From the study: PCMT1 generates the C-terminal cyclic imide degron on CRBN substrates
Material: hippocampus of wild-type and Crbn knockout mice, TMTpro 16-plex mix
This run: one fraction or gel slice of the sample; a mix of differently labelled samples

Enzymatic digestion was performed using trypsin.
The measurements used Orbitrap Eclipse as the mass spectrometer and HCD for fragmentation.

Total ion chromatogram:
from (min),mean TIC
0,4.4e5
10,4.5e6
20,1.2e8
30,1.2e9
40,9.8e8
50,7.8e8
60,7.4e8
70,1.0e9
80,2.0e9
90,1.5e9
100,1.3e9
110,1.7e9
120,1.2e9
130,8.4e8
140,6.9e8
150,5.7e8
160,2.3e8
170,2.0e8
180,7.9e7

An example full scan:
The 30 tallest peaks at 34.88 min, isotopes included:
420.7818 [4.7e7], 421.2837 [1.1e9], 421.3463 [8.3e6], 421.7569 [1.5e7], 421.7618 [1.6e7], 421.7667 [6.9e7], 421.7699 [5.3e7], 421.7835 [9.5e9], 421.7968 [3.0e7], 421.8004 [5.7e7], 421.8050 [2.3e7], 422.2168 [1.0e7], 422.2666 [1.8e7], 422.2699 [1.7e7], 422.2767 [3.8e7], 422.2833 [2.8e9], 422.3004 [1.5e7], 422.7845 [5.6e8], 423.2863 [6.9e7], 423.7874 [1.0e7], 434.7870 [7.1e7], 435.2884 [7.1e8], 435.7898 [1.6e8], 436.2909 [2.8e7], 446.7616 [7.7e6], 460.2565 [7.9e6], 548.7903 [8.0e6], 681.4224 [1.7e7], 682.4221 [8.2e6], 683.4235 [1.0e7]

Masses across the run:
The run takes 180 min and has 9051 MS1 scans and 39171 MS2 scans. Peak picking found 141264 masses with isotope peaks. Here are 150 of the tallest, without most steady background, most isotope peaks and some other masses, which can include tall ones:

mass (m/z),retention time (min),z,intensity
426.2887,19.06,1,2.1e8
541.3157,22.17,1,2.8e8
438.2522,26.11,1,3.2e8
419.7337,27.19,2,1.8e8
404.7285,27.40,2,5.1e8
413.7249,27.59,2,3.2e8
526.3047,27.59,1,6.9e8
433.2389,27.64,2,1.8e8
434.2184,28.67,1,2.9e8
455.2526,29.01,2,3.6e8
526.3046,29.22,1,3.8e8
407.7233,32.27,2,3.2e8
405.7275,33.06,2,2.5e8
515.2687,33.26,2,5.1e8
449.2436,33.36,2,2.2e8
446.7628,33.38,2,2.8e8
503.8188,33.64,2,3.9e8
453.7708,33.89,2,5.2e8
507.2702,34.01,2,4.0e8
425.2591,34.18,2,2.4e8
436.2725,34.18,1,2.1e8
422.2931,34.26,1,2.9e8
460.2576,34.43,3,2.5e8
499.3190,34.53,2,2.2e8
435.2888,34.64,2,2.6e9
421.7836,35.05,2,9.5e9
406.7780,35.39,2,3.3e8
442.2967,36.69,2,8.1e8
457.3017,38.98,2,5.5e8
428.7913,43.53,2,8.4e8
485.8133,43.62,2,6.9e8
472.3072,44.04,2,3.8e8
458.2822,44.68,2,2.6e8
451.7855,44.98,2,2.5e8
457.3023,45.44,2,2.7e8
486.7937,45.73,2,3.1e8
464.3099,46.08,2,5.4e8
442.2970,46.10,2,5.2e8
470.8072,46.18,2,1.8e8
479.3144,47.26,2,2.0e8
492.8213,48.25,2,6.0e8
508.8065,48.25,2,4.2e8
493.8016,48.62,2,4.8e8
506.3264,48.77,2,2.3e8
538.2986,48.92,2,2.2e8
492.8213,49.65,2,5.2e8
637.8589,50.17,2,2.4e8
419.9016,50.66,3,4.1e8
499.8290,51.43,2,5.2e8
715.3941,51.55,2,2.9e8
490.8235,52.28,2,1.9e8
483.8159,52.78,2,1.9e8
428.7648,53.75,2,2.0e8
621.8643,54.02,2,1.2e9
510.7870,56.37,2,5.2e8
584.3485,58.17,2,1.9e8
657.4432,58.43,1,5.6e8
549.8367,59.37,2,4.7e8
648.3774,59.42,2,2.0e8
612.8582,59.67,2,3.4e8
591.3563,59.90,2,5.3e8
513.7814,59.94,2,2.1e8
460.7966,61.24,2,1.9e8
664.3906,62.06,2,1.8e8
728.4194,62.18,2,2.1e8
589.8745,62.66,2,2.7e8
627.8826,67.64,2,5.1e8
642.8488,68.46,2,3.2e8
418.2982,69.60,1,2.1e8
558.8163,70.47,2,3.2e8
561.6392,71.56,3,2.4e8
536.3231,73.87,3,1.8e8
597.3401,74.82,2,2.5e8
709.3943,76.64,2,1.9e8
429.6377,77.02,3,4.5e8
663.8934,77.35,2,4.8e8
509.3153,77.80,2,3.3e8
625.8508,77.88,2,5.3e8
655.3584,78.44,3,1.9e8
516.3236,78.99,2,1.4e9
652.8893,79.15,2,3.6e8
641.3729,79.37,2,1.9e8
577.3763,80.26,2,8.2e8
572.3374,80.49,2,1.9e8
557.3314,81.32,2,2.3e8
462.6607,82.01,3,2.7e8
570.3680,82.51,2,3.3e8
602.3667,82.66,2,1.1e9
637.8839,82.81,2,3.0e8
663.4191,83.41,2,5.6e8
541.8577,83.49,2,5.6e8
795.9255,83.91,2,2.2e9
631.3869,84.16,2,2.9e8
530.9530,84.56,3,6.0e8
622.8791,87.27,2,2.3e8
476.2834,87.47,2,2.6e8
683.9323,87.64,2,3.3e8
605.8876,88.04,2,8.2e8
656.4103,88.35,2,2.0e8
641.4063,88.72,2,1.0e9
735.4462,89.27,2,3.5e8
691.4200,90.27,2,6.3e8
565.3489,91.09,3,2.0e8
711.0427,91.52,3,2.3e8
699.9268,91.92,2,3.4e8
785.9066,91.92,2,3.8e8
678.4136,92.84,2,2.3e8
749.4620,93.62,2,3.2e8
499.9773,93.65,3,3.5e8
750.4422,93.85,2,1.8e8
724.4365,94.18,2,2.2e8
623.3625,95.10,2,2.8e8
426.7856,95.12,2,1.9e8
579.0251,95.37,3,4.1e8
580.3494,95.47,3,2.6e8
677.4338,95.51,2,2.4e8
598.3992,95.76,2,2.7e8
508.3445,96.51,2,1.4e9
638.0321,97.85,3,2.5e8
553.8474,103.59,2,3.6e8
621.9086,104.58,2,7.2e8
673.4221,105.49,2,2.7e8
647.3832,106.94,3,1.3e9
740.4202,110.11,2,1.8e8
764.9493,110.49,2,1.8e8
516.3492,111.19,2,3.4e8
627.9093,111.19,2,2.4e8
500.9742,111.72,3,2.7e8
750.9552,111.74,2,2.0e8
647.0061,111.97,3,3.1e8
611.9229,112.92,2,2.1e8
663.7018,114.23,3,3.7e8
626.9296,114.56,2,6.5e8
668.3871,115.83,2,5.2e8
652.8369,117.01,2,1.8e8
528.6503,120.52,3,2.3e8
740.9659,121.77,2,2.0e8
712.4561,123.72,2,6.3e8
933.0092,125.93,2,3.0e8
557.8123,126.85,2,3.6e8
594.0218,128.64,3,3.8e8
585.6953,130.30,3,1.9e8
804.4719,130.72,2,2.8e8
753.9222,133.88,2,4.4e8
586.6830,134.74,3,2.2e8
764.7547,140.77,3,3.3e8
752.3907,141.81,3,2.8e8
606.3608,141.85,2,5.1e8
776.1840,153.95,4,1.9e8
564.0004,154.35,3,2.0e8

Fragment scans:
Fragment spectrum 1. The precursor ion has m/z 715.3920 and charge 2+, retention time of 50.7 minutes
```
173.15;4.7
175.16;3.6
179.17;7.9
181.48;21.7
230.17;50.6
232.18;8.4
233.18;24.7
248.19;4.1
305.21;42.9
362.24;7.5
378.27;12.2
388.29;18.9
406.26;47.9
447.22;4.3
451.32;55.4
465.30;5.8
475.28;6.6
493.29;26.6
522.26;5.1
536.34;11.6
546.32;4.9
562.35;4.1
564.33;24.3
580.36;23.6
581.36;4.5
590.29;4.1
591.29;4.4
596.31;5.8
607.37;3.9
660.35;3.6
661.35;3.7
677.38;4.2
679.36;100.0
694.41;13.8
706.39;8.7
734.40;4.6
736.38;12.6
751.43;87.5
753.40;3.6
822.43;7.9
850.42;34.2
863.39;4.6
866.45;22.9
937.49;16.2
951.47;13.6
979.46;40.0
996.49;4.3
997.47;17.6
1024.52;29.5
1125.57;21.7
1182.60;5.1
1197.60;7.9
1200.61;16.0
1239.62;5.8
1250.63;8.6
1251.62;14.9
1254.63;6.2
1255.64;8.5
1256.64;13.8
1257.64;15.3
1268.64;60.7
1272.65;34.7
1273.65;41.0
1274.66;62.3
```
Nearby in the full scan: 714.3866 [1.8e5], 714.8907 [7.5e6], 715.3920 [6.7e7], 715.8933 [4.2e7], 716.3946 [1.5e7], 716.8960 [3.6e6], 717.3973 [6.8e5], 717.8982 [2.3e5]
Match: [+304.2071]-TSADGNEK[+304.2071] [very high]
Ion assignments:
b4+: 679.36
y4+: 751.43
y1+: 451.32
b1+: 406.26
whole tag: 305.21
b7+: 979.46
b6+: 850.42
y7+: 1024.52
b2+: 493.29
b3+: 564.33
y2+: 580.36
y5+: 866.45
y6+: 937.49
y3+: 694.41
a7+: 951.47
b5+: 736.38
a1+: 378.27
a3+: 536.34
precursor-H2O++: 706.39
a6+: 822.43
b2-H2O+: 475.28
a2+: 465.30
b3-H2O+: 546.32
y4-NH3+: 734.40
y3-NH3+: 677.38
y2-H2O+: 562.35
b4-H2O+: 661.35

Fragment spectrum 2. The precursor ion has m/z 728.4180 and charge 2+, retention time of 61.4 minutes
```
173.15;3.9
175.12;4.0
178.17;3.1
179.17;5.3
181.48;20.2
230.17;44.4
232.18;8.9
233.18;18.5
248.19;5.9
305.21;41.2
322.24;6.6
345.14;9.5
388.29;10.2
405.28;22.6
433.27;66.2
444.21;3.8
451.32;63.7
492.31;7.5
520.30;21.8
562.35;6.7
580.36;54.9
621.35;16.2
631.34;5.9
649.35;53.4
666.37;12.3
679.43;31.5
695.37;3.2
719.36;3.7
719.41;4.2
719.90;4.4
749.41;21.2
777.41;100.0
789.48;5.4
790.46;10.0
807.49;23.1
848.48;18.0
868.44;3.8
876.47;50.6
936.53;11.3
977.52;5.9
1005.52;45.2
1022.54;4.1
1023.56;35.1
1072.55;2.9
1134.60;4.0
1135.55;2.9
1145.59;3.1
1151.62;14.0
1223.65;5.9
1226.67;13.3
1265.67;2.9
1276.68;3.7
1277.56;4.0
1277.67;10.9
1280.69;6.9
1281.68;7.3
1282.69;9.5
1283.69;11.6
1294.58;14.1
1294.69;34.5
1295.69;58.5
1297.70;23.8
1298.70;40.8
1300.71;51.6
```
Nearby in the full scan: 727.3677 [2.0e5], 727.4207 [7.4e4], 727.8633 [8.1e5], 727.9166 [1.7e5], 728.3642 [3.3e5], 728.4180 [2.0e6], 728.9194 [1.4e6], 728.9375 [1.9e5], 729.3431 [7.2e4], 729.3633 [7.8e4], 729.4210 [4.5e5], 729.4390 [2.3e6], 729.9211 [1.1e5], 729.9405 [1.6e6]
Match: [+304.2071]-QSEQVEK[+304.2071] [very high]
Ion assignments:
b4+: 777.41
b1+: 433.27
y1+: 451.32
y2+: 580.36
b3+: 649.35
b5+: 876.47
b6+: 1005.52
whole tag: 305.21
y6+: 1023.56
y3+: 679.43
y4+: 807.49
a1+: 405.28
b2+: 520.30
a4+: 749.41
a5+: 848.48
a3+: 621.35
y5+: 936.53
y4-NH3+: 790.46
internal SEQ: 345.14
a2+: 492.31
y2-H2O+: 562.35
b3-H2O+: 631.34
a6+: 977.52
y4-H2O+: 789.48
precursor-NH3++: 719.90
precursor-H2O++: 719.41
internal SEQV: 444.21

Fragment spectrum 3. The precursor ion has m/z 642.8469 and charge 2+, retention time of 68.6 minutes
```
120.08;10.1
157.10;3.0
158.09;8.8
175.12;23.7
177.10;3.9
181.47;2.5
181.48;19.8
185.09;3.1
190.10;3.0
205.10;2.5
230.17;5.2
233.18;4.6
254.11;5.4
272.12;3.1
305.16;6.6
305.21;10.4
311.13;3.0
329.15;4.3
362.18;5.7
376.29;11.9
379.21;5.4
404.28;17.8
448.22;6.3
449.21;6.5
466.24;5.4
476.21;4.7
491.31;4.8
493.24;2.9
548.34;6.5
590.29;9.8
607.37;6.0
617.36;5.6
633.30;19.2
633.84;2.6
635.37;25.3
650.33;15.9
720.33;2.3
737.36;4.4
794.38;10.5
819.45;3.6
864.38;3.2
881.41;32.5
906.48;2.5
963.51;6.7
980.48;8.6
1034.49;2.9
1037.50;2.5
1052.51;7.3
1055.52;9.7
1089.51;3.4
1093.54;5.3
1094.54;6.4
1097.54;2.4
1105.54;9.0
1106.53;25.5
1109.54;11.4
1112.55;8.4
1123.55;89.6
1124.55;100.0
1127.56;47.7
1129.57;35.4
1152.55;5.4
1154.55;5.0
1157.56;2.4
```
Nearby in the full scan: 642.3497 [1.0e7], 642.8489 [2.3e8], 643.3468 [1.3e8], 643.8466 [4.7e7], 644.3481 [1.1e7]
Match: [+304.2071]-VSGSPSSGFR [very high]
Ion assignments:
y9+: 881.41
b4+: 635.37
y1+: 175.12
y6-NH3+: 633.30
b1+: 404.28
y6+: 650.33
a1+: 376.29
y8+: 794.38
whole tag: 305.21
Imm-F: 120.08
y1-NH3+: 158.09
b8+: 963.51
y2-NH3+: 305.16
y4-NH3+: 449.21
b3+: 548.34
a4+: 607.37
y3-NH3+: 362.18
b4-H2O+: 617.36
internal SPS-H2O: 254.11
y3+: 379.21
y4+: 466.24
b2+: 491.31
internal PSSGF: 476.21
y7+: 737.36
internal SGSP: 329.15
b6+: 819.45
y9-NH3+: 864.38
internal SPS: 272.12
precursor-H2O++: 633.84
b7+: 906.48
y7-NH3+: 720.33

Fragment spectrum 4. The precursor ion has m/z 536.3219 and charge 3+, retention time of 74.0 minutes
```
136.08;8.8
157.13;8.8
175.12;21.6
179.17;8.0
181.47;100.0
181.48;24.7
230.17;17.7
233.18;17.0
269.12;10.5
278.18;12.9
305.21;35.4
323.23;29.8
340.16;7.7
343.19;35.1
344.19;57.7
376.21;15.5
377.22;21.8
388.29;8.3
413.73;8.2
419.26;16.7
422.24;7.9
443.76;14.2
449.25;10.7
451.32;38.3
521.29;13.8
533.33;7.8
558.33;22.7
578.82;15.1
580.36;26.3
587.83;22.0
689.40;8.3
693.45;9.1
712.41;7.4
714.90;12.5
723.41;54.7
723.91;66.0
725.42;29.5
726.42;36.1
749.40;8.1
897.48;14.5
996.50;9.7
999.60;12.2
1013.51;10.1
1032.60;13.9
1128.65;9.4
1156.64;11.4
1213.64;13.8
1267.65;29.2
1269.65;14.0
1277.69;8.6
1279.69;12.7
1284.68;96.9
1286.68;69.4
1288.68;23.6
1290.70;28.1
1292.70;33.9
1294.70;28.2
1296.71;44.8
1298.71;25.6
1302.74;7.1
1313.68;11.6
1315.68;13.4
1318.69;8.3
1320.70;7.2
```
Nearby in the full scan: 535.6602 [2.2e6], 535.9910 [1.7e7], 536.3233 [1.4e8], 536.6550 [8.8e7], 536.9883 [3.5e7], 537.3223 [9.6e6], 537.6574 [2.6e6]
Match: [+304.2071]-NRPGNALEK[+304.2071] [high]
Ion assignments:
y1+: 451.32
whole tag: 305.21
y2+: 580.36
b2-NH3+: 558.33
b1+: 419.26
b8++: 578.82
b6-NH3+: 897.48
y7+: 1032.60
b8+: 1156.64
b6-NH3++: 449.25
a8+: 1128.65
y3+: 693.45
b5-NH3++: 413.73
b5++: 422.24
b4-NH3+: 712.41

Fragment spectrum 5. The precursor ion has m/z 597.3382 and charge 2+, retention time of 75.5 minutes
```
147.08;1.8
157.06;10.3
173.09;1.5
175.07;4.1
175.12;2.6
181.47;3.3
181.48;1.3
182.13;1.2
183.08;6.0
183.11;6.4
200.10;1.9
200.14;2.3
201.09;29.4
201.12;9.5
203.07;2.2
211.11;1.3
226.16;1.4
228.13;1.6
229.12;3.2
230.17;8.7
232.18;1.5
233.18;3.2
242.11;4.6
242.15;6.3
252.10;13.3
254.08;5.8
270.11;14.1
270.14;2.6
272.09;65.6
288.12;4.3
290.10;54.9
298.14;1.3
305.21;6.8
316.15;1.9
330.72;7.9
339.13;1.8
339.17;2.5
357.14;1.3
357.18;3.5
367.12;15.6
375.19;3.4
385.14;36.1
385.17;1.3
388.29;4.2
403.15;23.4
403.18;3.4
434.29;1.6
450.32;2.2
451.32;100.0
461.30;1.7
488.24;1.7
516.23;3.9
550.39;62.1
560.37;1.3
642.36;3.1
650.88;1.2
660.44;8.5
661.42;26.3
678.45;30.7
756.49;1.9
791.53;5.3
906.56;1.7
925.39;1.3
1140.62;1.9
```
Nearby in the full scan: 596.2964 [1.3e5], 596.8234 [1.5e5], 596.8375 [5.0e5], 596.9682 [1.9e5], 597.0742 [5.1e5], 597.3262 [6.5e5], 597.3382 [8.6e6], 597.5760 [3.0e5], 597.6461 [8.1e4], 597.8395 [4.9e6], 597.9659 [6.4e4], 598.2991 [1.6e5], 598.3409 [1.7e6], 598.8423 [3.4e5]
Match: [+42.0106]-ASSDIQVK[+304.2071] [very high]
Ion assignments:
y1+: 451.32
internal SSD-H2O: 272.09
y2+: 550.39
internal SSD: 290.10
b4-H2O+: 385.14
y3+: 678.45
b2+: 201.09
y3-NH3+: 661.42
b4+: 403.15
b3-H2O+: 270.11
internal SS-H2O: 157.06
internal DI-CO: 201.12
y3-H2O+: 660.44
whole tag: 305.21
internal IQ: 242.15
b2-H2O+: 183.08
y4+: 791.53
b3+: 288.12
internal SS: 175.07
b5+: 516.23
internal DIQ: 357.18
internal SSDI: 403.18
internal DI: 229.12
internal QV-CO: 200.14
internal SD: 203.07
internal SDI: 316.15
internal SS-CO: 147.08
y5+: 906.56
a5+: 488.24
internal QV: 228.13
y1-NH3+: 434.29
a2+: 173.09
internal SDI-H2O: 298.14

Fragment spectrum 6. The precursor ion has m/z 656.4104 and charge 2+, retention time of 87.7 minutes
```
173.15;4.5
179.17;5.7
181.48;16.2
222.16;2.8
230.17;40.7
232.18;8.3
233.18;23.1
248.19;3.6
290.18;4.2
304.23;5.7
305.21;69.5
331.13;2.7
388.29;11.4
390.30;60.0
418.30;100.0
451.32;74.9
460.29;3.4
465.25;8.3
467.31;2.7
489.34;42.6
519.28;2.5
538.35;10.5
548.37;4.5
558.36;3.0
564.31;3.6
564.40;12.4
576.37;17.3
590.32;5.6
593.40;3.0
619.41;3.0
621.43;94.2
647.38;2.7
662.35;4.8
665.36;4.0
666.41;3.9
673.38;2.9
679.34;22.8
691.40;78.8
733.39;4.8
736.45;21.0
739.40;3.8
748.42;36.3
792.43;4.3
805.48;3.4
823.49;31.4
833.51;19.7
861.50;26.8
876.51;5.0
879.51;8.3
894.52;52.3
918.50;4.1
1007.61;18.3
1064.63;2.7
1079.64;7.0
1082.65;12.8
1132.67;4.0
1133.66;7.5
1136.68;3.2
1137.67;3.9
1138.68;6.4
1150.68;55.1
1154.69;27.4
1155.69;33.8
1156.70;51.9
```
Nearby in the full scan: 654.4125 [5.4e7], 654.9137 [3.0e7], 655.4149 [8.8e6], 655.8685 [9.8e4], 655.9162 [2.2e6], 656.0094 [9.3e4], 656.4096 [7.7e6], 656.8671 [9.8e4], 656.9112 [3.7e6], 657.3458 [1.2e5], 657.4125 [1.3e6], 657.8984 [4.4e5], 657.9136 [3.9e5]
Match: [+304.2071]-IASDGLK[+304.2071] [very high]
Ion assignments:
b1+: 418.30
y3+: 621.43
b4+: 691.40
y1+: 451.32
whole tag: 305.21
a1+: 390.30
y6+: 894.52
b2+: 489.34
b5+: 748.42
y5+: 823.49
b6+: 861.50
y4+: 736.45
a6+: 833.51
b3+: 576.37
y2+: 564.40
y6-H2O+: 876.51
a3+: 548.37
y5-H2O+: 805.48
b3-H2O+: 558.36
b4-H2O+: 673.38
internal ASDG: 331.13

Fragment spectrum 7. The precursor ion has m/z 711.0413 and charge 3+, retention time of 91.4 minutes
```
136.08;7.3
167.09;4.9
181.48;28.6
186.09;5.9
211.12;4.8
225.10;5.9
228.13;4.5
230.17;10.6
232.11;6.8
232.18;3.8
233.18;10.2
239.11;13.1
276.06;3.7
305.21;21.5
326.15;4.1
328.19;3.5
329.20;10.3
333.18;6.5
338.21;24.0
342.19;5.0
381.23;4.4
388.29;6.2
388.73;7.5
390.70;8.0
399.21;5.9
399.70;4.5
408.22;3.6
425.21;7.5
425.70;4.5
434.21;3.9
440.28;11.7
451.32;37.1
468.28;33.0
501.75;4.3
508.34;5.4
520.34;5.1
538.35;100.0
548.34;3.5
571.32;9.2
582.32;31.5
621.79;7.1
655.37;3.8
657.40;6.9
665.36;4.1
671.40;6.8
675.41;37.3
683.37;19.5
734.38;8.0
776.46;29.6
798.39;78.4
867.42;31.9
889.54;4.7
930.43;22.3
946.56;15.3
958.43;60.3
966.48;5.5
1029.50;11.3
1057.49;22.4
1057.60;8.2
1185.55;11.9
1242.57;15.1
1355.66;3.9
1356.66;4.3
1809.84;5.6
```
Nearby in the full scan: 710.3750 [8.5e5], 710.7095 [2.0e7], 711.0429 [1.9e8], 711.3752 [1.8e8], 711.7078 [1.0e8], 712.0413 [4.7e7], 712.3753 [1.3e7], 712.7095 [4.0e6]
Match: [+304.2071]-YNTDC[+57.0215]VQGLTHSK[+304.2071] [very high]
Ion assignments:
y2+: 538.35
b4+: 798.39
b5+: 958.43
y3+: 675.41
y1+: 451.32
b1+: 468.28
b2+: 582.32
y4+: 776.46
y3++: 338.21
b6+: 1057.49
a5+: 930.43
whole tag: 305.21
b3+: 683.37
y6+: 946.56
b8+: 1242.57
internal TH: 239.11
b7+: 1185.55
a1+: 440.28
a6+: 1029.50
y3-H2O++: 329.20
y7-NH3+: 1057.60
y4++: 388.73
Imm-Y: 136.08
y3-H2O+: 657.40
internal HS: 225.10
internal QG: 186.09
y2-H2O+: 520.34
internal TH-CO: 211.12
y5+: 889.54
internal VQ: 228.13
b9+ isotope: 1356.66
internal THS: 326.15
b3-H2O+: 665.36
b9+: 1355.66
a3+: 655.37
internal DC[+57.0215]: 276.06

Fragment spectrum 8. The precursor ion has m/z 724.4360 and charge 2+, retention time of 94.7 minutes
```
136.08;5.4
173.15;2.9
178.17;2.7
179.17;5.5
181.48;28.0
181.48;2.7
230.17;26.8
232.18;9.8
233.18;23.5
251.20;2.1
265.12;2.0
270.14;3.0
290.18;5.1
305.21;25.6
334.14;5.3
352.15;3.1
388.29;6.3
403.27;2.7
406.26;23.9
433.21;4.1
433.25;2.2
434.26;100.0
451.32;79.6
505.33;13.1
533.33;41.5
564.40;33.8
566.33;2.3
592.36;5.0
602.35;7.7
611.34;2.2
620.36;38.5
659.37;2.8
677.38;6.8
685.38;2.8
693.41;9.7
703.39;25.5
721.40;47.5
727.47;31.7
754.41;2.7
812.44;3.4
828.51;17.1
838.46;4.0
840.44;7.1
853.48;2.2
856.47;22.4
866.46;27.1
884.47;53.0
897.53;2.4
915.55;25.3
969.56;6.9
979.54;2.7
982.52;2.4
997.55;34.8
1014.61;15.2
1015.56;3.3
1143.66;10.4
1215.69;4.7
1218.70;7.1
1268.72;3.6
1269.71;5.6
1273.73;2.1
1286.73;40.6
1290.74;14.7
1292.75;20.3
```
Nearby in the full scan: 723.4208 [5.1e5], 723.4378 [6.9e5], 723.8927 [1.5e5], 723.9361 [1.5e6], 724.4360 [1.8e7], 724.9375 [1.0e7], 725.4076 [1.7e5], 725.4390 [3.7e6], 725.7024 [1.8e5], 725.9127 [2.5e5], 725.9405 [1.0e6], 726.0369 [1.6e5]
Match: [+304.2071]-EVSTYIK[+304.2071] [very high]
Ion assignments:
b1+: 434.26
y1+: 451.32
b5+: 884.47
b4+: 721.40
b2+: 533.33
b3+: 620.36
b6+: 997.55
y2+: 564.40
y3+: 727.47
b5-H2O+: 866.46
whole tag: 305.21
b4-H2O+: 703.39
y5+: 915.55
a1+: 406.26
a5+: 856.47
y4+: 828.51
y6+: 1014.61
a2+: 505.33
a4+: 693.41
b3-H2O+: 602.35
a6+: 969.56
Imm-Y: 136.08
internal STY-H2O: 334.14
a3+: 592.36
internal STY: 352.15
b6-H2O+: 979.54
y5-H2O+: 897.53
internal TY: 265.12

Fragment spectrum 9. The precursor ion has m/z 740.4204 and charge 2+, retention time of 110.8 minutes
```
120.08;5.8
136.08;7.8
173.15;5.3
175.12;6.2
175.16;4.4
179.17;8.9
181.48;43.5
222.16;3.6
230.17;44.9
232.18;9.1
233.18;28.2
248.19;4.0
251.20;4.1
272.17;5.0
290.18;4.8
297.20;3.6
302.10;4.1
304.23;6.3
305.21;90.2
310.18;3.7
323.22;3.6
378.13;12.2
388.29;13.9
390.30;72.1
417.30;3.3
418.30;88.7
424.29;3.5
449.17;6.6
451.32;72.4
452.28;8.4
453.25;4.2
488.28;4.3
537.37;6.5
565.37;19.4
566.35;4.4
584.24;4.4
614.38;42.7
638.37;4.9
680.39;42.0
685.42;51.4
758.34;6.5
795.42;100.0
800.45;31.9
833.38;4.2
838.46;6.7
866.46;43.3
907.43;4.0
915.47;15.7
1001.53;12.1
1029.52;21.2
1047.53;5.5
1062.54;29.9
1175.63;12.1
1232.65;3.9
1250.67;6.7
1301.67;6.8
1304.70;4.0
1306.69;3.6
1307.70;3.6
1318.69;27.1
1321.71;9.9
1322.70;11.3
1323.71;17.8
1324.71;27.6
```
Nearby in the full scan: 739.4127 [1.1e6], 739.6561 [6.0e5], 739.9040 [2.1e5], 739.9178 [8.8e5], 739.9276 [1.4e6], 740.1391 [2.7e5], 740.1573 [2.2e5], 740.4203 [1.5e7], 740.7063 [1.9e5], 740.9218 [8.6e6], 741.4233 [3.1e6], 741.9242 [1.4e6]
Match: [+304.2071]-IFDDAYK[+304.2071] [very high]
Ion assignments:
b4+: 795.42
whole tag: 305.21
b1+: 418.30
y1+: 451.32
a1+: 390.30
y3+: 685.42
b5+: 866.46
y2+: 614.38
b3+: 680.39
y4+: 800.45
y6+: 1062.54
b6+: 1029.52
b2+: 565.37
y5+: 915.47
internal FDD: 378.13
a6+: 1001.53
Imm-Y: 136.08
a5+: 838.46
internal FDDA: 449.17
a2+: 537.37
Imm-F: 120.08
internal DDA: 302.10

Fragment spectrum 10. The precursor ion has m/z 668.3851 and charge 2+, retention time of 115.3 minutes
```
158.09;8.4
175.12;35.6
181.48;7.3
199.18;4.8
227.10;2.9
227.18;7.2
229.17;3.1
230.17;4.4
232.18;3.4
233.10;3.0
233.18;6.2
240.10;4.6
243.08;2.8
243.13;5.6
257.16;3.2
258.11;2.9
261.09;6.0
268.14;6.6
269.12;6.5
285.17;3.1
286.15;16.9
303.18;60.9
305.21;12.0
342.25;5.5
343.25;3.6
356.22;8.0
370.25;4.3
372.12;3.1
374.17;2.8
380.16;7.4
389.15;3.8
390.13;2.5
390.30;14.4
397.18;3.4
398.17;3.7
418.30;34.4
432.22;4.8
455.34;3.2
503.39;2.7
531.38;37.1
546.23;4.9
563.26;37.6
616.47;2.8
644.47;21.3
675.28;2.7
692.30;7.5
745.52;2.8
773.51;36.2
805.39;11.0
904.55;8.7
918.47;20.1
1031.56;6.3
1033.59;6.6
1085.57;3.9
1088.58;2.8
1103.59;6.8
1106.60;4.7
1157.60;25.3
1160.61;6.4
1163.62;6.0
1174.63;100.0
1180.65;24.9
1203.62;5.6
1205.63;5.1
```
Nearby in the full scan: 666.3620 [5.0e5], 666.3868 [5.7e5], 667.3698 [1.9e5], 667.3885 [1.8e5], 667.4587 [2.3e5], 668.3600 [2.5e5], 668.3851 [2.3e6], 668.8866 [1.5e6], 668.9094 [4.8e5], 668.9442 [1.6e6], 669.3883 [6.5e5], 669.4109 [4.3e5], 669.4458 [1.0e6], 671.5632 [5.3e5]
Match: [+304.2071]-LLIEMEQR [very high]
Ion assignments:
y2+: 303.18
y4+: 563.26
b2+: 531.38
b4+: 773.51
y1+: 175.12
b1+: 418.30
b3+: 644.47
y7+: 918.47
y2-NH3+: 286.15
a1+: 390.30
whole tag: 305.21
y6+: 805.39
b5+: 904.55
y1-NH3+: 158.09
internal LIE: 356.22
y5+: 692.30
internal LI: 227.18
b6+: 1033.59
internal EM: 261.09
internal IE: 243.13
y4-NH3+: 546.23
y3+: 432.22
internal LI-CO: 199.18
internal EQ-H2O: 240.10
internal MEQ: 389.15
y2-H2O+: 285.17
internal EME-H2O: 372.12
internal EM-CO: 233.10
internal EQ: 258.11
a3+: 616.47
internal EM-H2O: 243.08
a4+: 745.52
internal IEM: 374.17
y5-NH3+: 675.28
a2+: 503.39
internal EME: 390.13

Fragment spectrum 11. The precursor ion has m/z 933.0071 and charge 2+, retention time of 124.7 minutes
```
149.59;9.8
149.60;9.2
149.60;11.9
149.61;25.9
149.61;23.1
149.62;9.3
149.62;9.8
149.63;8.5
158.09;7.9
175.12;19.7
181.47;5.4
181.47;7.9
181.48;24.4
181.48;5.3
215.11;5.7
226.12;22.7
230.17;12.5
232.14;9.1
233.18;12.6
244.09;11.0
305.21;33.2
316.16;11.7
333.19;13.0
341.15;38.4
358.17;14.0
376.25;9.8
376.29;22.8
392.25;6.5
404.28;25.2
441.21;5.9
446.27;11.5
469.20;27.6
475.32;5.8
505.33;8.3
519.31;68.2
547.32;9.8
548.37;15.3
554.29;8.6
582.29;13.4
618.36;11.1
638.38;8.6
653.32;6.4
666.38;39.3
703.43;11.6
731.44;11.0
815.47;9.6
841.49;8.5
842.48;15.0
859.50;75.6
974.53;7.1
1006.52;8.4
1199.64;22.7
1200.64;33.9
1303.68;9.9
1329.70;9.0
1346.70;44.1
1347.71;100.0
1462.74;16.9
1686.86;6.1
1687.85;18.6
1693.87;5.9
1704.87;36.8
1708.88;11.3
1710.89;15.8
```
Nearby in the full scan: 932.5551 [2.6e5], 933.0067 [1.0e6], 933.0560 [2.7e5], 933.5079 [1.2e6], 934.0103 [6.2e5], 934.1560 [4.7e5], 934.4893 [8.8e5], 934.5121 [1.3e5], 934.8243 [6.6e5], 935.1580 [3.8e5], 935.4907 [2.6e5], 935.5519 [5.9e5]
Match: [+304.2071]-VDFPQDQLATLTGR [high] or [+304.2071]-VDFPQDQLTALTGR [very low]
Ion assignments (best match):
y8+: 859.50
b2+: 519.31
y12+: 1346.70
b3+: 666.38
internal PQD: 341.15
whole tag: 305.21
internal PQDQ: 469.20
b1+: 404.28
a1+: 376.29
y11+: 1199.64
internal PQ: 226.12
y1+: 175.12
internal PQDQL: 582.29
y3+: 333.19
y3-NH3+: 316.16
y4+: 446.27
y6+: 618.36
internal QD: 244.09
y7+: 731.44
y5+: 547.32
y2+: 232.14
a3+: 638.38
y8-H2O+: 841.49
b6+: 1006.52
y1-NH3+: 158.09
y9+: 974.53
internal PQDQLA: 653.32
y2-NH3+: 215.11

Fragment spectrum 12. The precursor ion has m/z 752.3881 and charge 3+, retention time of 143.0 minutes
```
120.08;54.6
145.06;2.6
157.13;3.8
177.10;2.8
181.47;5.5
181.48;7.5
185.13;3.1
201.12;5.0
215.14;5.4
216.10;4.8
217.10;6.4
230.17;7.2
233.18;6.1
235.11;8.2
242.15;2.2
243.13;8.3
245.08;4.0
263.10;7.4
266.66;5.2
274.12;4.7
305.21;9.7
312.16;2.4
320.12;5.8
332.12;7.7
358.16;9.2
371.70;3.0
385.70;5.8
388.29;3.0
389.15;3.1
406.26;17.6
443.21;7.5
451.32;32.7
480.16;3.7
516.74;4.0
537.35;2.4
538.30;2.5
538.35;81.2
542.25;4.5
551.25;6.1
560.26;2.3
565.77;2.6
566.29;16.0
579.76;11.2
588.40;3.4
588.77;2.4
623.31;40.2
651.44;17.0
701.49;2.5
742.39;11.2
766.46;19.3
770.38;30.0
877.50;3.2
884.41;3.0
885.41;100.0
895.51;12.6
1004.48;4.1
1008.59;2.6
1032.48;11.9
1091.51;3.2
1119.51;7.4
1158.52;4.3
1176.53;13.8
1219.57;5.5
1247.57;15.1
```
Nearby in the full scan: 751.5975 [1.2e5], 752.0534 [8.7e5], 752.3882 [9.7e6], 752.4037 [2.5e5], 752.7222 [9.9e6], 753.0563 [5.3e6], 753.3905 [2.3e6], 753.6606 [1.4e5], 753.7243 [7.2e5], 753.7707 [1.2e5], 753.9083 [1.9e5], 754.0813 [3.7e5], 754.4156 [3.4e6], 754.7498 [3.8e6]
Match: [+304.2071]-TC[+57.0215]GFDFSGALEDISK[+304.2071] [very high]
Ion assignments:
b5+: 885.41
y2+: 538.35
Imm-F: 120.08
b3+: 623.31
y1+: 451.32
b4+: 770.38
y4+: 766.46
b1+: 406.26
y3+: 651.44
b2+: 566.29
b9+: 1247.57
b8+: 1176.53
y5+: 895.51
b6+: 1032.48
a4+: 742.39
whole tag: 305.21
internal LED: 358.16
internal LE: 243.13
internal FS: 235.11
internal FD: 263.10
b7+: 1119.51
internal FS-H2O: 217.10
internal GFD: 320.12
a9+: 1219.57
internal LE-CO: 215.14
internal IS: 201.12
internal SGA: 216.10
b8-H2O+: 1158.52
a6+: 1004.48
internal ED: 245.08
internal AL-CO: 157.13
internal C[+57.0215]GFD: 480.16
y5-H2O+: 877.50
a7+: 1091.51
internal AL: 185.13
internal SG: 145.06
y6+: 1008.59
a2+: 538.30
internal GAL: 242.15

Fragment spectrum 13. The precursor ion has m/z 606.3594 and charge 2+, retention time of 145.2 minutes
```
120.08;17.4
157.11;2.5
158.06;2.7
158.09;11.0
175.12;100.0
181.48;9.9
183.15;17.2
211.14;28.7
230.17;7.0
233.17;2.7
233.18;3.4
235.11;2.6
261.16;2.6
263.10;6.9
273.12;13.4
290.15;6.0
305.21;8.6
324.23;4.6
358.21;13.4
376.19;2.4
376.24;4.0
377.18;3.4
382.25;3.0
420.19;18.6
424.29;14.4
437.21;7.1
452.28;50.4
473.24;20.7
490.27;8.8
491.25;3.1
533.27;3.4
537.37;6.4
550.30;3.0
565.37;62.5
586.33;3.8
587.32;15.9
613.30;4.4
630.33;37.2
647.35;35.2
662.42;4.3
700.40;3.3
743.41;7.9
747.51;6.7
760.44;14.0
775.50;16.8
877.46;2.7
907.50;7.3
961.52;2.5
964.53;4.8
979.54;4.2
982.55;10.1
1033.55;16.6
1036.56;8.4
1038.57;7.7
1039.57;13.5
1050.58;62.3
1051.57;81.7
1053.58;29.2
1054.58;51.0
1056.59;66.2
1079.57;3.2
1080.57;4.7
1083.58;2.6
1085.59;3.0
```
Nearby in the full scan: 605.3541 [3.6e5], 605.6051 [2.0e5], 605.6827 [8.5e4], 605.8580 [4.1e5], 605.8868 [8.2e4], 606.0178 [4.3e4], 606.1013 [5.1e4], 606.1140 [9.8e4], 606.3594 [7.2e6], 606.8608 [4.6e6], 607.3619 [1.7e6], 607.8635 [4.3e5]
Match: [+304.2071]-FLPLFDR [very high]
Ion assignments:
y1+: 175.12
b2+: 565.37
b1+: 452.28
y5-NH3+: 630.33
y5+: 647.35
internal LP: 211.14
internal PLFD: 473.24
y3-NH3+: 420.19
Imm-F: 120.08
internal LP-CO: 183.15
b4+: 775.50
a1+: 424.29
y6+: 760.44
y2-NH3+: 273.12
internal PLF: 358.21
y1-NH3+: 158.09
whole tag: 305.21
y6-NH3+: 743.41
y3+: 437.21
internal FD: 263.10
a4+: 747.51
a2+: 537.37
y2+: 290.15
internal LPL: 324.23
b3+: 662.42
y4-NH3+: 533.27
y4+: 550.30
internal LF-CO: 233.17
internal LF: 261.16
internal FD-CO: 235.11
y1-H2O+: 157.11
internal LFD: 376.19

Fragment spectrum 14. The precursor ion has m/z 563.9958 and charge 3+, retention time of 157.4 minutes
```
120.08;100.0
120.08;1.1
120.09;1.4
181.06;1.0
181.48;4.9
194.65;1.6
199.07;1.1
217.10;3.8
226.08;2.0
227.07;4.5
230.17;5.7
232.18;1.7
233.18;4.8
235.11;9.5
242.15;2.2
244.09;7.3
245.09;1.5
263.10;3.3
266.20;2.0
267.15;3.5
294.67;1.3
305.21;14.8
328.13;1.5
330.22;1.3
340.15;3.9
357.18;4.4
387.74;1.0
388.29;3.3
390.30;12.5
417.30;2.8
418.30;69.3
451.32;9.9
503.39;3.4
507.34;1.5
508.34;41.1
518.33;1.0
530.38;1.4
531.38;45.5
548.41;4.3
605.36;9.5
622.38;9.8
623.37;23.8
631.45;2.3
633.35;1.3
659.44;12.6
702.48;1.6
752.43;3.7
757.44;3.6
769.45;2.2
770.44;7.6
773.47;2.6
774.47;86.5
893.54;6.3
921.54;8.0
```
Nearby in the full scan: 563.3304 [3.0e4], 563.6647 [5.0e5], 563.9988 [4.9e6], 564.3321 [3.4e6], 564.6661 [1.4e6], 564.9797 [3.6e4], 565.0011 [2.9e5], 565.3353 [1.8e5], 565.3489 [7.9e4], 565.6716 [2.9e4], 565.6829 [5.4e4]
Match: [+304.2071]-LLQDFFNGK[+304.2071] [high]
Ion assignments:
Imm-F: 120.08
b4+: 774.47
b1+: 418.30
b2+: 531.38
y2+: 508.34
whole tag: 305.21
b3+: 659.44
a1+: 390.30
y1+: 451.32
y3+: 622.38
y3-NH3+: 605.36
internal DF-CO: 235.11
b5+: 921.54
internal QD: 244.09
a5+: 893.54
internal LQD: 357.18
y4-NH3+: 752.43
b4-NH3+: 757.44
a2+: 503.39
internal DF: 263.10
a3+: 631.45
internal LQ: 242.15
y4+: 769.45

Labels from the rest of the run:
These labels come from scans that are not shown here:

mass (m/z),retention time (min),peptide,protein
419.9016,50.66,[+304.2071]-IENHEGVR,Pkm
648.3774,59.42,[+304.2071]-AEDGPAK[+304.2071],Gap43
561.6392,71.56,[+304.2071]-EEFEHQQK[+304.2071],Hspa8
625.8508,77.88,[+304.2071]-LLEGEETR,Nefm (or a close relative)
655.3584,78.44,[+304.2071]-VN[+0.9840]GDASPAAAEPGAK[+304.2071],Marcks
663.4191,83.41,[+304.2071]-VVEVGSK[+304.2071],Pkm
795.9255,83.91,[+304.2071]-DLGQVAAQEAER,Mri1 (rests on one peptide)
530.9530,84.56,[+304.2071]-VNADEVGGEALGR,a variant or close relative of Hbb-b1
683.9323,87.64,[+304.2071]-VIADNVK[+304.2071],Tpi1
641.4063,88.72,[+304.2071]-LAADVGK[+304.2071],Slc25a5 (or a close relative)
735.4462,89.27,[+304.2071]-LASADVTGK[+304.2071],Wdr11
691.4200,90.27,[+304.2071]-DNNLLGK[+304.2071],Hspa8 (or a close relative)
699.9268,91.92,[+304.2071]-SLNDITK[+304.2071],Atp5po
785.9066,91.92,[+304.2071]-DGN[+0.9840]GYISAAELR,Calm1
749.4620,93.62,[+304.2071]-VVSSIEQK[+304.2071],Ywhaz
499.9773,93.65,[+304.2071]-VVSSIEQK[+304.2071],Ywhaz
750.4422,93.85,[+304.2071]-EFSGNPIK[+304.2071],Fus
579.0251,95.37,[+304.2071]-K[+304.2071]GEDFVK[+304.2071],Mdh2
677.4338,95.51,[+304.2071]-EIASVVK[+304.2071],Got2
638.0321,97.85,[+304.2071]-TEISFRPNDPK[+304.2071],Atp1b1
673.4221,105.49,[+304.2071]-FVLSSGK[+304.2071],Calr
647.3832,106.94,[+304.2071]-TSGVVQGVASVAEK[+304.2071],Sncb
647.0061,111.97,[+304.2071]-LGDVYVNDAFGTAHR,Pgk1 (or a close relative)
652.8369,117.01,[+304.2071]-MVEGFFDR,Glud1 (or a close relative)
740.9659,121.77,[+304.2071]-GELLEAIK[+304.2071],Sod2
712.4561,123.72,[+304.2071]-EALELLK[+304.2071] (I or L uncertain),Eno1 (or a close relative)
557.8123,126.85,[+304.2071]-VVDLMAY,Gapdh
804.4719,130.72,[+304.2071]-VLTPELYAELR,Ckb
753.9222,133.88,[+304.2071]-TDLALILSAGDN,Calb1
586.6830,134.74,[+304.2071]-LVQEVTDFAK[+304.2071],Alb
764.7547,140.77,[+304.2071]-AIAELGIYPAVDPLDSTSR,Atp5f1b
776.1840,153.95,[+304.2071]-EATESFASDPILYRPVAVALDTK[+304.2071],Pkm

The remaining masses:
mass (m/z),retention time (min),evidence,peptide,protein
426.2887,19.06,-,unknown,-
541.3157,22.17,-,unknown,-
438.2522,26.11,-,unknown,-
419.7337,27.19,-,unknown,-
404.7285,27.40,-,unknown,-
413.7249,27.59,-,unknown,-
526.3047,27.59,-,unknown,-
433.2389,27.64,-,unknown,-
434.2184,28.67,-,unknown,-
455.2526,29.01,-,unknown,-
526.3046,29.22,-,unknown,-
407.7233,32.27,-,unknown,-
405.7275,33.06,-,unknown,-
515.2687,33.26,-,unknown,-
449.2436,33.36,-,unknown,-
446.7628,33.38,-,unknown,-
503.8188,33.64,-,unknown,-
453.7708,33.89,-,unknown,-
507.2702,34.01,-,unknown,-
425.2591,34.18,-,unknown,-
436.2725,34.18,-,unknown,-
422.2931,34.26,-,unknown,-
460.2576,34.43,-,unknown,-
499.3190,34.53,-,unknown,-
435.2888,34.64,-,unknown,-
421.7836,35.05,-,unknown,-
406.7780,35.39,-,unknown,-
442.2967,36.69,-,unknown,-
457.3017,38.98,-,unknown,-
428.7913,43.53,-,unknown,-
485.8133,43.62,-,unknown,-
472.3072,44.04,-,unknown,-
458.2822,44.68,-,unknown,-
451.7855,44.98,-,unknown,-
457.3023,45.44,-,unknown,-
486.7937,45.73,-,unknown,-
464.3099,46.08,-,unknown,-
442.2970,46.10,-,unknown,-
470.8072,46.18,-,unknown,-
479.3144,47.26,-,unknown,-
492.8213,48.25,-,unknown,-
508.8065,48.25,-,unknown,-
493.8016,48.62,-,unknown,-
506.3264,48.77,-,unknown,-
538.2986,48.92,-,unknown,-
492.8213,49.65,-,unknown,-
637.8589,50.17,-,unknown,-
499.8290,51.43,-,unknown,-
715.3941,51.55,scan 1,[+304.2071]-TSADGNEK[+304.2071],Ywhag
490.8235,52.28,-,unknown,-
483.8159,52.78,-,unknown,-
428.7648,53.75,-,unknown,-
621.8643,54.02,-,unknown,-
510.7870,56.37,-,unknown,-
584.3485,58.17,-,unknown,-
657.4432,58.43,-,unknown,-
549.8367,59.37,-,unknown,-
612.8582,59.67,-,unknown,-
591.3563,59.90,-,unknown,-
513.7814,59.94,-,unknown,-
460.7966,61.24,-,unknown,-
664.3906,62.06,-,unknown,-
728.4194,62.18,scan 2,[+304.2071]-QSEQVEK[+304.2071],Cltb
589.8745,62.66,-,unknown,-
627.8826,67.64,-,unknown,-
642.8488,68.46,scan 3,[+304.2071]-VSGSPSSGFR,Nefm
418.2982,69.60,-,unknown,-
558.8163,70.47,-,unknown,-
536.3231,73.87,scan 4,[+304.2071]-NRPGNALEK[+304.2071],Uqcrc1
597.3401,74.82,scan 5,[+42.0106]-ASSDIQVK[+304.2071],Stmn1
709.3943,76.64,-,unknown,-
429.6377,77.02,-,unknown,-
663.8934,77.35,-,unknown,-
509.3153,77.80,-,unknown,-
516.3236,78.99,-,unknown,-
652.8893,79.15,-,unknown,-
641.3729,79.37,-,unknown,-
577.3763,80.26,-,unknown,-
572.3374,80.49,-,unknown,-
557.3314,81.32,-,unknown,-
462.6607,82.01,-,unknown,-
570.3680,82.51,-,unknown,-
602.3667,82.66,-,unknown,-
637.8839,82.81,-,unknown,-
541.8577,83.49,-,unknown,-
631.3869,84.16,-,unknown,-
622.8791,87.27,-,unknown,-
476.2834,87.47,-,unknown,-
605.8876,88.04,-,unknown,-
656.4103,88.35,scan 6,[+304.2071]-IASDGLK[+304.2071],Rps3a
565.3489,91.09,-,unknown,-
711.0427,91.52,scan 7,[+304.2071]-YNTDC[+57.0215]VQGLTHSK[+304.2071],Atp1a3
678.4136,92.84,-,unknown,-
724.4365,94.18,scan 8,[+304.2071]-EVSTYIK[+304.2071],Eef1a1 (or a close relative)
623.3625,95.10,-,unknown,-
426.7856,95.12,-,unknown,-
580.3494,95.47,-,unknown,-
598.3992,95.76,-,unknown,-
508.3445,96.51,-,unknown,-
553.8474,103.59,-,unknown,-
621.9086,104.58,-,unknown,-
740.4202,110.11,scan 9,[+304.2071]-IFDDAYK[+304.2071],Nsf
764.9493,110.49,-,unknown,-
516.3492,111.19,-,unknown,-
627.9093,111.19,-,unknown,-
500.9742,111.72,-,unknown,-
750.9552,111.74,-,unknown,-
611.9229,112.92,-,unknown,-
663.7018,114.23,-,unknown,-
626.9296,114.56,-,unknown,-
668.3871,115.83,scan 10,[+304.2071]-LLIEMEQR,Ckb
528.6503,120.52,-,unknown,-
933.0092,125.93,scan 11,[+304.2071]-VDFPQDQLATLTGR,Mdh2
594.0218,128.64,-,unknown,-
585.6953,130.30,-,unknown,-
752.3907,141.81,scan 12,[+304.2071]-TC[+57.0215]GFDFSGALEDISK[+304.2071],Got2
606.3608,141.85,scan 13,[+304.2071]-FLPLFDR,Hspe1
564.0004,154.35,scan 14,[+304.2071]-LLQDFFNGK[+304.2071],Hspa8 (or a close relative)

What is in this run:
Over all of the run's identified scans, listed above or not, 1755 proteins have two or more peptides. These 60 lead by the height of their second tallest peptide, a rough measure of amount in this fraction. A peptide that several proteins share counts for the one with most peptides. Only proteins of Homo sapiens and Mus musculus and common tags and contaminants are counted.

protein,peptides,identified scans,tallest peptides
"Hemoglobin subunit beta-1 (Hbb-b1, P02088)",16,157,6.3e8 6.0e8 7.1e6
"Pyruvate kinase PKM (Pkm, P52480)",16,81,5.6e8 4.1e8 1.9e8
"Calmodulin-1 (Calm1, P0DP26)",8,37,3.8e8 3.7e8 6.5e6
"Neurofilament medium polypeptide (Nefm, P08553)",16,31,5.3e8 3.2e8 1.4e8
"Malate dehydrogenase, mitochondrial (Mdh2, P08249)",11,33,4.1e8 3.0e8 3.6e7
"14-3-3 protein gamma (Ywhag, P61982)",8,79,1.0e9 2.9e8 3.1e7
"Creatine kinase B-type (Ckb, Q04447)",10,83,5.2e8 2.8e8 4.6e7
"Heat shock cognate 71 kDa protein (Hspa8, P63017)",17,52,6.3e8 2.4e8 2.0e8
"Aspartate aminotransferase, mitochondrial (Got2, P05202)",9,37,2.8e8 2.4e8 5.7e7
"Vesicle-fusing ATPase (Nsf, P46460)",11,20,1.8e8 1.7e8 1.0e7
"Myosin light polypeptide 6 (Myl6, Q60605)",7,14,2.3e8 1.6e8 1.2e7
"Tubulin alpha-1B chain (Tuba1b, P05213) (or a close relative)",33,161,1.8e8 1.5e8 1.2e8
"Synapsin-1 (Syn1, O88935)",14,44,3.5e8 1.5e8 7.5e6
"Sodium/potassium-transporting ATPase subunit alpha-3 (Atp1a3, Q6PIC6)",39,96,2.3e8 1.4e8 1.1e8
"Clathrin heavy chain 1 (Cltc, Q68FD5)",20,40,1.7e8 1.4e8 1.0e8
"Alpha-internexin (Ina, P46660)",10,17,1.6e8 1.4e8 9.8e7
"Calbindin (Calb1, P12658)",8,68,4.4e8 1.3e8 5.8e7
"Heterogeneous nuclear ribonucleoproteins A2/B1 (Hnrnpa2b1, O88569)",12,40,1.5e8 1.3e8 7.4e7
"Superoxide dismutase [Mn], mitochondrial (Sod2, P09671)",3,25,2.0e8 1.3e8 3.2e5
"Spectrin alpha chain, non-erythrocytic 1 (Sptan1, P16546)",38,77,1.7e8 1.2e8 9.6e7
"ADP-ribosylation factor 1 (Arf1, P84078) (or a close relative)",4,26,1.5e8 1.1e8 4.4e6
"Plasma membrane calcium-transporting ATPase 2 (Atp2b2, Q9R0K7)",14,30,1.5e8 1.0e8 8.1e7
"ATP synthase peripheral stalk subunit OSCP, mitochondrial (Atp5po, Q9DB20)",5,19,3.4e8 9.3e7 9.2e5
"ATP synthase F(1) complex catalytic subunit beta, mitochondrial (Atp5f1b, P56480)",18,85,3.3e8 9.2e7 1.8e7
"Cytochrome b-c1 complex subunit 8 (Uqcrq, Q9CQ69)",2,4,1.2e8 9.0e7
"Inositol 1,4,5-trisphosphate-gated calcium channel ITPR1 (Itpr1, P11881)",29,49,1.8e8 8.9e7 5.4e7
"Myristoylated alanine-rich C-kinase substrate (Marcks, P26645)",6,12,1.9e8 8.3e7 1.3e7
"Endoplasmin (Hsp90b1, P08113)",6,6,1.0e8 8.1e7 6.1e7
"Microtubule-associated protein 1B (Map1b, P14873)",15,29,9.6e7 7.9e7 6.6e7
"60 kDa heat shock protein, mitochondrial (Hspd1, P63038)",8,21,9.4e7 7.8e7 4.5e6
"Neuromodulin (Gap43, P06837)",5,12,2.0e8 7.5e7 4.1e7
"Stress-induced-phosphoprotein 1 (Stip1, Q60864)",7,16,1.0e8 7.3e7 4.2e7
"Microtubule-associated protein 2 (Map2, P20357)",21,52,1.3e8 7.1e7 5.3e7
"Spectrin beta chain, non-erythrocytic 1 (Sptbn1, Q62261)",28,77,8.9e7 6.6e7 5.9e7
"Clathrin light chain B (Cltb, Q6IRU5)",3,17,2.1e8 6.6e7 3.9e6
"Calcium-transporting ATPase (Atp2b3, Q0VF55)",6,11,8.8e7 6.6e7 2.7e7
"Dynactin subunit 2 (Dctn2, Q99KJ8)",4,9,1.2e8 6.5e7 2.4e7
"Sarcoplasmic/endoplasmic reticulum calcium ATPase 2 (Atp2a2, O55143)",9,20,7.0e7 6.4e7 3.4e7
"Nucleolin (Ncl, P09405)",7,13,7.4e7 6.4e7 4.3e7
"L-lactate dehydrogenase B chain (Ldhb, P16125)",7,42,1.2e8 6.3e7 5.1e7
"Vimentin (Vim, P20152)",10,19,1.7e8 6.3e7 5.1e7
"Brain acid soluble protein 1 (Basp1, Q91XV3)",7,13,6.5e7 6.3e7 1.6e7
"2',3'-cyclic-nucleotide 3'-phosphodiesterase (Cnp, P16330)",8,30,6.1e7 6.1e7 1.6e7
"Gamma-enolase (Eno2, P17183)",10,51,1.2e8 6.0e7 1.5e7
"Albumin (Alb, P07724)",12,49,2.2e8 5.8e7 2.7e7
"Cytochrome c oxidase subunit 4 isoform 1, mitochondrial (Cox4i1, P19783)",4,19,1.5e8 5.7e7 5.7e7
"Triosephosphate isomerase (Tpi1, P17751)",11,24,3.3e8 5.6e7 2.7e7
"Glial fibrillary acidic protein (Gfap, P03995)",5,9,8.2e7 5.3e7 1.1e7
"Homer protein homolog 3 (Homer3, Q99JP6)",4,5,8.3e7 5.3e7 2.4e7
"Contactin-1 (Cntn1, P12960)",14,20,6.5e7 5.2e7 1.3e7
"Transcription elongation factor A protein-like 5 (Tceal5, Q8CCT4)",4,7,1.1e8 5.2e7 1.0e7
"Annexin A5 (Anxa5, P48036)",6,14,1.3e8 5.0e7 2.0e7
"Neurofascin (Nfasc, Q810U3)",7,13,8.6e7 5.0e7 2.5e7
"Peroxiredoxin-2 (Prdx2, Q61171)",2,8,2.4e8 4.9e7
"Apolipoprotein E (Apoe, P08226)",6,18,5.6e7 4.7e7 4.6e7
"Isocitrate dehydrogenase [NAD] subunit alpha, mitochondrial (Idh3a, Q9D6R2)",5,7,9.3e7 4.6e7 3.9e6
"Proline-rich transmembrane protein 2 (Prrt2, E9PUL5)",4,6,8.1e7 4.6e7 1.4e7
"Glutamate dehydrogenase 1, mitochondrial (Glud1, P26443)",7,21,1.8e8 4.5e7 1.9e7
"Endophilin-A1 (Sh3gl2, Q62420)",8,20,8.9e7 4.4e7 3.9e7
"AP-2 complex subunit mu (Ap2m1, P84091)",8,13,5.5e7 4.4e7 8.6e6